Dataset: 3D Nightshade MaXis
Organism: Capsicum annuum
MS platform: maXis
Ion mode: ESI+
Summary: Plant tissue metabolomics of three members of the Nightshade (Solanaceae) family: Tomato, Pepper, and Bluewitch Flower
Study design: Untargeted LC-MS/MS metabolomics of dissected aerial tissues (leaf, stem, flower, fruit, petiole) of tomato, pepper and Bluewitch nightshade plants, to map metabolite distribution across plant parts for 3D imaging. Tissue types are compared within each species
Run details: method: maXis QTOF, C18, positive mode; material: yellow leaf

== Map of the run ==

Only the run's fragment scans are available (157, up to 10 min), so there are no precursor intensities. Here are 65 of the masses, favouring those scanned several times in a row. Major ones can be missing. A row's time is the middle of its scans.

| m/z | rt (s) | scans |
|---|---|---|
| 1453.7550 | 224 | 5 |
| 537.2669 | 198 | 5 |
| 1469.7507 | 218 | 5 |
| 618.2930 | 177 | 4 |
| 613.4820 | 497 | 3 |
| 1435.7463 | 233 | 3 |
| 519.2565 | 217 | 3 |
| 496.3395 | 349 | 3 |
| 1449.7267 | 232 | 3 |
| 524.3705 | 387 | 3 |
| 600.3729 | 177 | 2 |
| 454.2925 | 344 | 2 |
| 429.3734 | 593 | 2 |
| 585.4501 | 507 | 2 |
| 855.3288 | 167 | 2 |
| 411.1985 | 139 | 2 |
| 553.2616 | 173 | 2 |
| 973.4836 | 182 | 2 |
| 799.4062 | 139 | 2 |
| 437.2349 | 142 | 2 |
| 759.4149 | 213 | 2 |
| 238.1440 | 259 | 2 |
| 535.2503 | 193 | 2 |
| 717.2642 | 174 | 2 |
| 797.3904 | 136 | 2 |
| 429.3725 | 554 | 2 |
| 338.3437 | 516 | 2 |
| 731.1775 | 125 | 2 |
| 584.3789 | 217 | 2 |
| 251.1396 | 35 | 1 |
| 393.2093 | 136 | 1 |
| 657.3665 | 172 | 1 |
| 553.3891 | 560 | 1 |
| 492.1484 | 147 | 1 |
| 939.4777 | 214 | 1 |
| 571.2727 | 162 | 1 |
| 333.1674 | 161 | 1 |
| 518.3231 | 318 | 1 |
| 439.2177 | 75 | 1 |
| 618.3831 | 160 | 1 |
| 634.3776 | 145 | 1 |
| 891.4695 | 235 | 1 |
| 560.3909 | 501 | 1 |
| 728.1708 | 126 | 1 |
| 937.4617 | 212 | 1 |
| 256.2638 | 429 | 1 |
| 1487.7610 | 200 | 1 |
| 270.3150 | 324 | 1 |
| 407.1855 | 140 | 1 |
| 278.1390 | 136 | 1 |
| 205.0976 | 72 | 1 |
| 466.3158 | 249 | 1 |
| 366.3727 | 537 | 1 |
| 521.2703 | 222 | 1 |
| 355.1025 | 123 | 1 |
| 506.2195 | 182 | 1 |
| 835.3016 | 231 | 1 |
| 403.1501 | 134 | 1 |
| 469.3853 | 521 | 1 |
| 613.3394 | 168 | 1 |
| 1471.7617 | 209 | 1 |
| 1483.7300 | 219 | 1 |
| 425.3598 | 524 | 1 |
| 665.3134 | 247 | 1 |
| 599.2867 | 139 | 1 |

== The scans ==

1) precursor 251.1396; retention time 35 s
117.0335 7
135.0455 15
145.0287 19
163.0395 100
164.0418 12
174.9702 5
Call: Likely Caffeoyl putrescin, NCCCCNC(=O)C=Cc1ccc(O)c(O)c1 (C13H18N2O3, [M+H]+). Estimated probability 0.88. Class: Cinnamic acids and derivatives.
Peak assignments: m/z 117.0335 C8H5O+ (loss of C5H14N2O2) | m/z 135.0455 C8H7O2+ (piece *C=Cc1ccc(O)c(O)c1) | m/z 163.0395 C9H7O3+ caffeoyl acylium
Structure candidates for C13H18N2O3 [M+H]+, most likely first: Caffeoyl putrescin, NCCCCNC(=O)C=Cc1ccc(O)c(O)c1 0.88 | other 0.12

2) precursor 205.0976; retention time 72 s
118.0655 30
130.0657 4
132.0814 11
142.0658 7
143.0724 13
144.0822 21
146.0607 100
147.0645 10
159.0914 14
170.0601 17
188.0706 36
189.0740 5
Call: Level 2: Tryptophan | C11H12N2O2 | [M+H]+ | NC(Cc1c[nH]c2ccccc12)C(=O)O. Belongs to Indoles and derivatives.
Peak assignments: m/z 118.0655 C8H8N+ (piece *c1c[nH]c2ccccc12) | m/z 130.0657 C9H8N+ indolylmethyl (quinolinium) | m/z 132.0814 C9H10N+ (piece *Cc1c[nH]c2ccccc12) | m/z 142.0658 C10H8N+ (loss of CH5NO2) | m/z 144.0822 C10H10N+ (loss of CH3NO2) | m/z 146.0607 C9H8NO+ (loss of C2H5NO) | m/z 159.0914 C10H11N2+ tryptophan immonium | m/z 170.0601 C11H8NO+ (loss of H2O + NH3) | m/z 188.0706 C11H10NO2+ (loss of NH3)

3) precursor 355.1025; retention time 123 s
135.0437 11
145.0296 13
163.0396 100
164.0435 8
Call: Neutral formula C16H18O9 ([M+H]+); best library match Chlorogenic Acid, SMILES O=C(C=Cc1ccc(O)c(O)c1)OC1CC(O)(C(=O)O)CC(O)C1O. Alternative with the same formula: Cryptochlorogenic acid (O=C(C=Cc1ccc(O)c(O)c1)OC1C(O)CC(O)(C(=O)O)CC1O).
Peak assignments: m/z 135.0437 C8H7O2+ | m/z 145.0296 C9H5O2+ | m/z 163.0396 C9H7O3+ (loss of C7H12O6)

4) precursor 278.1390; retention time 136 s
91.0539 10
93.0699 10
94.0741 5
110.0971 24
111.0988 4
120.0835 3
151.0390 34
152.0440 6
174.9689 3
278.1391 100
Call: Convolidine, C15H19NO4, [M+H]+, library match (level 2). SMILES COc1cc(C(=O)OC2CC3CCC(C2)N3)ccc1O.
Peak assignments: m/z 91.0539 C7H7+ (loss of C8H13NO4) | m/z 93.0699 C7H9+ (loss of C8H11NO4) | m/z 110.0971 C7H12N+ (piece *C1CC2CCC(C1)N2) | m/z 151.0390 C8H7O3+ (piece *C(=O)c1ccc(O)c(OC)c1) | m/z 278.1391 C15H20NO4+ (precursor)

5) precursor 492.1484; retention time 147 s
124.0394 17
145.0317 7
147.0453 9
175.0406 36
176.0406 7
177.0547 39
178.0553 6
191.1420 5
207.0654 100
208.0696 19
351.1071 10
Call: C23H26NO11+; most likely C23H25NO11 as [M+H]+. No structure assigned. Estimated probability 0.91.
Peak assignments: m/z 124.0394 C6H6NO2+ | m/z 147.0453 C9H7O2+ | m/z 175.0406 C10H7O3+ | m/z 177.0547 C10H9O3+ | m/z 207.0654 C11H11O4+ | m/z 351.1071 C17H19O8+ (loss of C6H7NO3)
Structure candidates for C23H25NO11 [M+H]+, most likely first: COc1cc(C=CC(=O)OCC2OC(OC(=O)c3cccnc3)C(O)C(O)C2O)cc(OC)c1O (in silico) 0.21 | other 0.79

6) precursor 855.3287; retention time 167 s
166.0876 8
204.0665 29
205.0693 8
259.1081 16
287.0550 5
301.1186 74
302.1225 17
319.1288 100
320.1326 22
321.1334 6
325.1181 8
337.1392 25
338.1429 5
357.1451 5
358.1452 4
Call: C41H51N4O16+; most likely C41H50N4O16 as [M+H]+. No structure assigned. Estimated probability 0.75.
Peak assignments: m/z 166.0876 C9H12NO2+ | m/z 204.0665 C11H10NO3+ | m/z 259.1081 C14H15N2O3+ | m/z 287.0550 C15H11O6+ | m/z 301.1186 C16H17N2O4+ | m/z 319.1288 C16H19N2O5+ | m/z 357.1451 C19H21N2O5+

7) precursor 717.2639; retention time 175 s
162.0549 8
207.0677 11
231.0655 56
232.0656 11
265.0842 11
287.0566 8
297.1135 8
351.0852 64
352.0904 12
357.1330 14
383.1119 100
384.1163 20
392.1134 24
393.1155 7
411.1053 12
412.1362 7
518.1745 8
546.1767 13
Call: C38H41N2O12+; most likely C38H40N2O12 as [M+H]+. No structure assigned. Estimated probability 0.98.
Peak assignments: m/z 162.0549 C9H8NO2+ | m/z 207.0677 C11H11O4+ | m/z 231.0655 C13H11O4+ | m/z 232.0656 C5H14NO9+ | m/z 265.0842 C12H13N2O5+ | m/z 287.0566 C15H11O6+ | m/z 297.1135 C18H17O4+ | m/z 392.1134 C22H18NO6+ | m/z 411.1053 C17H19N2O10+ | m/z 546.1767 C30H28NO9+ (loss of C8H13NO3)
Structure candidates for C38H40N2O12 [M+H]+, most likely first: COc1cc(C2c3c(cc(OC)c(O)c3OC)C=C(C(=O)NCC(O)c3ccc(O)cc3)C2C(=O)NCC(O)c2ccc(O)cc2)cc(OC)c1O (in silico) 0.17 | COc1cc(C=C(C(=O)NCC(O)c2ccc(O)cc2)C(=Cc2cc(OC)c(O)c(OC)c2)C(=O)NCC(O)c2ccc(O)cc2)cc(OC)c1O (in silico) 0.03 | other 0.80

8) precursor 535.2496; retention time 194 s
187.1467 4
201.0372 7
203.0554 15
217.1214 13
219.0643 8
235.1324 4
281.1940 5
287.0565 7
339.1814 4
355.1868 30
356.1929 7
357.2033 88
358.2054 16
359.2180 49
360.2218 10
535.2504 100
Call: C26H40NaO10+; most likely C26H40O10 as [M+Na]+. No structure assigned. Estimated probability 0.81.
Peak assignments: m/z 201.0372 C6H10NaO6+ | m/z 203.0554 C8H11O6+ | m/z 287.0565 C15H11O6+ | m/z 355.1868 C20H28NaO4+ (loss of C6H12O6) | m/z 357.2033 C20H30NaO4+ (loss of C6H10O6) | m/z 359.2180 C20H32NaO4+ (loss of C6H8O6) | m/z 535.2504 C26H40NaO10+ (precursor)

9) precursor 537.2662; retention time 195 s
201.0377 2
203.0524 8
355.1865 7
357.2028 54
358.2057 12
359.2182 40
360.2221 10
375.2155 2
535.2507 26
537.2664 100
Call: C26H42NaO10+; most likely C26H42O10 as [M+Na]+. No structure assigned. Estimated probability 0.86.
Peak assignments: m/z 201.0377 C6H10NaO6+ | m/z 203.0524 C6H12NaO6+ | m/z 355.1865 C20H28NaO4+ (loss of C6H14O6) | m/z 357.2028 C20H30NaO4+ (loss of C6H12O6) | m/z 359.2182 C20H32NaO4+ (loss of C6H10O6) | m/z 375.2155 C20H32NaO5+ (loss of C6H10O5) | m/z 537.2664 C26H42NaO10+ (precursor)

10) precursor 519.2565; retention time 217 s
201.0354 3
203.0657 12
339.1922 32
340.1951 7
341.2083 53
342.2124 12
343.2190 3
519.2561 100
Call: C26H40NaO9+; most likely C26H40O9 as [M+Na]+. No structure assigned. Estimated probability 0.94.
Peak assignments: m/z 339.1922 C20H28NaO3+ (loss of C6H12O6) | m/z 341.2083 C20H30NaO3+ (loss of C6H10O6) | m/z 519.2561 C26H40NaO9+ (precursor)

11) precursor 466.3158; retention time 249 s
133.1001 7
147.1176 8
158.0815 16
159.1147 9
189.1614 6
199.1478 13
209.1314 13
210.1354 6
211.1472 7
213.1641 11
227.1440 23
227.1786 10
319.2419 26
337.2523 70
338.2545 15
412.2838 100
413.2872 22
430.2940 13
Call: Tentative: glycocholic acid (C26H43NO6, [M+H]+), CC(CCC(=O)NCC(=O)O)C1CCC2C3C(O)CC4CC(O)CCC4(C)C3CC(O)C12C, or a close isomer. Ambiguous: glycohyocholic acid (CC(CCC(=O)NCC(=O)O)C1CCC2C3C(O)C(O)C4CC(O)CCC4(C)C3CCC12C) fits too.
Peak assignments: m/z 158.0815 C7H12NO3+ | m/z 199.1478 C15H19+ | m/z 211.1472 C16H19+ | m/z 213.1641 C16H21+ | m/z 227.1440 C16H19O+ | m/z 227.1786 C17H23+ | m/z 319.2419 C24H31+ | m/z 337.2523 C24H33O+ | m/z 430.2940 C26H40NO4+ (loss of 2 H2O)

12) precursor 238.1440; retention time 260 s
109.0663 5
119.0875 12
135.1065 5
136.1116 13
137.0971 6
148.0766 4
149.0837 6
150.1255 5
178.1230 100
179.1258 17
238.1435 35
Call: C13H20NO3+; most likely C13H19NO3 as [M+H]+. No structure assigned. Estimated probability 0.85.
Peak assignments: m/z 109.0663 C7H9O+ (loss of C6H11NO2) | m/z 136.1116 C9H14N+ (loss of C4H6O3) | m/z 137.0971 C9H13O+ (loss of C4H7NO2) | m/z 148.0766 C9H10NO+ (loss of C4H10O2) | m/z 178.1230 C11H16NO+ (loss of C2H4O2) | m/z 238.1435 C13H20NO3+ (precursor)

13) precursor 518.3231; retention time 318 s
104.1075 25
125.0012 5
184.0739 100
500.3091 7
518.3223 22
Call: LPC 18:3, C26H48NO7P, [M+H]+; lysophosphatidylcholine by its class-specific fragments.
Peak assignments: m/z 104.1075 C5H14NO+ | m/z 125.0012 C2H6O4P+ | m/z 184.0739 C5H15NO4P+ | m/z 518.3223 C26H49NO7P+ (precursor)

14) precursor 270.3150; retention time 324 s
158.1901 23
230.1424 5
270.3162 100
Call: [M]+ of C18H40N; best candidate, uncertain: Dimethyldioctylammonium, CCCCCCCC[N+](C)(C)CCCCCCCC. Estimated probability 0.57. Class: Organonitrogen compounds. This scan alone may not settle the call.
Peak assignments: m/z 158.1901 C10H24N+ (loss of C8H16) | m/z 270.3162 C18H40N+ (precursor)
Structure candidates for C18H40N [M]+, most likely first: Dimethyldioctylammonium, CCCCCCCC[N+](C)(C)CCCCCCCC 0.57 | other 0.43

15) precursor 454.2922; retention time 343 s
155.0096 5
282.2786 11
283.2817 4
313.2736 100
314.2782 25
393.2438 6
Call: Level 3: LPE 16:0 | C21H44NO7P | [M+H]+.
Peak assignments: m/z 155.0096 C3H8O5P+ | m/z 282.2786 C18H36NO+ (loss of C3H9O6P) | m/z 313.2736 C19H37O3+ (loss of C2H8NO4P) | m/z 393.2438 C19H38O6P+ (loss of C2H7NO)

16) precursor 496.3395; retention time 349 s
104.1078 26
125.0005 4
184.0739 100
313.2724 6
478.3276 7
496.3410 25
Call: Level 3: LPC 16:0 | C24H50NO7P | [M+H]+.
Peak assignments: m/z 104.1078 C5H14NO+ | m/z 125.0005 C2H6O4P+ | m/z 184.0739 C5H15NO4P+ | m/z 313.2724 C19H37O3+ (loss of C5H14NO4P) | m/z 478.3276 C24H49NO6P+ (loss of H2O) | m/z 496.3410 C24H51NO7P+ (precursor)

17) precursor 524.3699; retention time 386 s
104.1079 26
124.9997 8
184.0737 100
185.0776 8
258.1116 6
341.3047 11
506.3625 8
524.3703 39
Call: Level 3: LPC 18:0 | C26H54NO7P | [M+H]+.
Peak assignments: m/z 104.1079 C5H14NO+ | m/z 124.9997 C2H6O4P+ | m/z 184.0737 C5H15NO4P+ | m/z 341.3047 C21H41O3+ (loss of C5H14NO4P) | m/z 506.3625 C26H53NO6P+ (loss of H2O) | m/z 524.3703 C26H55NO7P+ (precursor)

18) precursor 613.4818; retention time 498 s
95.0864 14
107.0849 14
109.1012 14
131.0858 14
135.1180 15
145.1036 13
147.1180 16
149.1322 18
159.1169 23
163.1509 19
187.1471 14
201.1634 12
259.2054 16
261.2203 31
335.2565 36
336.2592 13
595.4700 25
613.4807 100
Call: C39H65O5+; most likely C39H64O5 as [M+H]+. No structure assigned. Estimated probability 0.93. Class: Glycerolipids.
Peak assignments: m/z 95.0864 C7H11+ | m/z 107.0849 C8H11+ | m/z 109.1012 C8H13+ | m/z 131.0858 C10H11+ | m/z 135.1180 C10H15+ | m/z 147.1180 C11H15+ | m/z 149.1322 C11H17+ | m/z 159.1169 C12H15+ | m/z 201.1634 C15H21+ | m/z 259.2054 C18H27O+ | m/z 261.2203 C18H29O+ | m/z 335.2565 C21H35O3+ | m/z 595.4700 C39H63O4+ (loss of H2O) | m/z 613.4807 C39H65O5+ (precursor)

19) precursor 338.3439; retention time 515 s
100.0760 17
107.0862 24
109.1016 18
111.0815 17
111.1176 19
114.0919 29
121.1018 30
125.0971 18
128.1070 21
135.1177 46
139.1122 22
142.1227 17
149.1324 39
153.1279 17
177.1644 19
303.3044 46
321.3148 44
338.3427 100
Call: [M+H]+ of FA 22:1 amide, C22H43NO. Estimated probability 0.98.
Peak assignments: m/z 100.0760 C5H10NO+ | m/z 107.0862 C8H11+ | m/z 109.1016 C8H13+ | m/z 111.0815 C7H11O+ | m/z 111.1176 C8H15+ | m/z 114.0919 C6H12NO+ | m/z 121.1018 C9H13+ | m/z 125.0971 C8H13O+ | m/z 128.1070 C7H14NO+ | m/z 135.1177 C10H15+ | m/z 139.1122 C9H15O+ (loss of C13H29N) | m/z 142.1227 C8H16NO+ (loss of C14H28) | m/z 149.1324 C11H17+ | m/z 153.1279 C10H17O+ (loss of C12H27N) | m/z 177.1644 C13H21+ | m/z 303.3044 C22H39+ (loss of H2O + NH3) | m/z 321.3148 C22H41O+ (loss of NH3) | m/z 338.3427 C22H44NO+ (precursor)

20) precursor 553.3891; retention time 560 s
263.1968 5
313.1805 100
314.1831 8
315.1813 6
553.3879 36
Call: C30H58NaO5S+; most likely C30H58O5S as [M+Na]+. No structure assigned. Estimated probability 0.71.
Peak assignments: m/z 313.1805 C15H30NaO3S+ | m/z 553.3879 C30H58NaO5S+ (precursor)
Structure candidates for C30H58O5S [M+Na]+, most likely first: Didodecyl 3,3'-sulphinylbispropionate, CCCCCCCCCCCCOC(=O)CC[S+]([O-])CCC(=O)OCCCCCCCCCCCC 0.37 | other 0.63

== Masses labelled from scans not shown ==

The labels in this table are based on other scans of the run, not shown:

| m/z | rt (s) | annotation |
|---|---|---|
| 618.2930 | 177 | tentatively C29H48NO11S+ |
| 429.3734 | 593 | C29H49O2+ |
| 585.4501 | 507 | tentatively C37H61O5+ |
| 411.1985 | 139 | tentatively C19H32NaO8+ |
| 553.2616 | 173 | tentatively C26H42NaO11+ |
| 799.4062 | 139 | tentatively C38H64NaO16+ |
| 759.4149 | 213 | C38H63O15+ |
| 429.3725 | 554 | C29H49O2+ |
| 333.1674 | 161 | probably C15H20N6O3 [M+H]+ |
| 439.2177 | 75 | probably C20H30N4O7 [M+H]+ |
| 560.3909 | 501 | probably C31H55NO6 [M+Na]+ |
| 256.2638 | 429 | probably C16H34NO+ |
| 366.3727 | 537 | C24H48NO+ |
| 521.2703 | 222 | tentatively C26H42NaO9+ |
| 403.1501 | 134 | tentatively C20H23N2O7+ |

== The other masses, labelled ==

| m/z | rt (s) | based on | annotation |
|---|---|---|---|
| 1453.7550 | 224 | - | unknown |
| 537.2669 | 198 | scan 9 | probably C26H42O10 [M+Na]+ |
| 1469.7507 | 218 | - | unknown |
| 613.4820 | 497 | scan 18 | probably C39H64O5 [M+H]+ |
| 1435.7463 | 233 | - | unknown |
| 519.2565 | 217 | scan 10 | probably C26H40O9 [M+Na]+ |
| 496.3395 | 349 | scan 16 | LPC 16:0, C24H50NO7P [M+H]+ |
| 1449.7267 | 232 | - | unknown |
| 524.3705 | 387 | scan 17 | LPC 18:0, C26H54NO7P [M+H]+ |
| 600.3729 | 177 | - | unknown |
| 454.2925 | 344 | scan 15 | LPE 16:0, C21H44NO7P [M+H]+ |
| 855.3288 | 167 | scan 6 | probably C41H50N4O16 [M+H]+ |
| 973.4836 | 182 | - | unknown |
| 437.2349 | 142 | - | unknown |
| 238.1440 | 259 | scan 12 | probably C13H19NO3 [M+H]+ |
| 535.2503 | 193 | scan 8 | probably C26H40O10 [M+Na]+ |
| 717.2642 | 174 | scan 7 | probably C38H40N2O12 [M+H]+ |
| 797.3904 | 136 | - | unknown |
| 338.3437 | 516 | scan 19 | FA 22:1 amide, C22H43NO [M+H]+, usually a lab contaminant |
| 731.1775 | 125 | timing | probably [2M+Na]+ of the molecule that gives 355.1025 (putatively Chlorogenic Acid or an isomer) |
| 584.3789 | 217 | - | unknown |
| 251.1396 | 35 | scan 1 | likely Caffeoyl putrescin, C13H18N2O3 [M+H]+ |
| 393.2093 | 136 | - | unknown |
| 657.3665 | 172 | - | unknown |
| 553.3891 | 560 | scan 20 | probably C30H58O5S [M+Na]+ |
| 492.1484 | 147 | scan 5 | probably C23H25NO11 [M+H]+ |
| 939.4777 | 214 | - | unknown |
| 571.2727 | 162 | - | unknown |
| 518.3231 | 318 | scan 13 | LPC 18:3, C26H48NO7P [M+H]+ |
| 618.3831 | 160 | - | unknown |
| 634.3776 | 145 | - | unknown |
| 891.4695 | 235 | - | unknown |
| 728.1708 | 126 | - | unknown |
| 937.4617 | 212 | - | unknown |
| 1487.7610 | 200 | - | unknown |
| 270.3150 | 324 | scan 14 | tentatively Dimethyldioctylammonium, C18H40N [M]+, usually a lab contaminant |
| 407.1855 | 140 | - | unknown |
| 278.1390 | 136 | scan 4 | putatively Convolidine, C15H19NO4 [M+H]+ |
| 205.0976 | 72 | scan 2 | putatively Tryptophan, C11H12N2O2 [M+H]+ |
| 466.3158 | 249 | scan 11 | tentatively glycocholic acid or an isomer, C26H43NO6 [M+H]+ |
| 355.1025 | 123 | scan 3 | putatively Chlorogenic Acid or an isomer, C16H18O9 [M+H]+ |
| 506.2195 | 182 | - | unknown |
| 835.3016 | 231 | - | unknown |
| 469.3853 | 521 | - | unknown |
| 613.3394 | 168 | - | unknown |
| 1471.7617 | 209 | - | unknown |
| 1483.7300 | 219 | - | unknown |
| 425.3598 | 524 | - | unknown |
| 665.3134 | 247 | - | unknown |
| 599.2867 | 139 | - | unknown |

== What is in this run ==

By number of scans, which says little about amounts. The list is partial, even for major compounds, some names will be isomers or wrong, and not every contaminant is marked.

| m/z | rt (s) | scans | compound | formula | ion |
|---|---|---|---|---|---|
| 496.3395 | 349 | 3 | LPC 16:0 | C24H50NO7P | [M+H]+ |
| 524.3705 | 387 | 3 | LPC 18:0 | C26H54NO7P | [M+H]+ |
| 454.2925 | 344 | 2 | LPE 16:0 | C21H44NO7P | [M+H]+ |
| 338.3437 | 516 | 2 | FA 22:1 amide, usually a lab contaminant | C22H43NO | [M+H]+ |
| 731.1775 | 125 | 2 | putatively Chlorogenic Acid or an isomer | C16H18O9 | probably [2M+Na]+ |
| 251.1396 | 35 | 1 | likely Caffeoyl putrescin | C13H18N2O3 | [M+H]+ |
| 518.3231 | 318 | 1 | LPC 18:3 | C26H48NO7P | [M+H]+ |
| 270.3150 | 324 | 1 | tentatively Dimethyldioctylammonium, usually a lab contaminant | C18H40N | [M]+ |
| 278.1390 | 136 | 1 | putatively Convolidine | C15H19NO4 | [M+H]+ |
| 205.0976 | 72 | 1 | putatively Tryptophan | C11H12N2O2 | [M+H]+ |
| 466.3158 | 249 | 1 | tentatively glycocholic acid or an isomer | C26H43NO6 | [M+H]+ |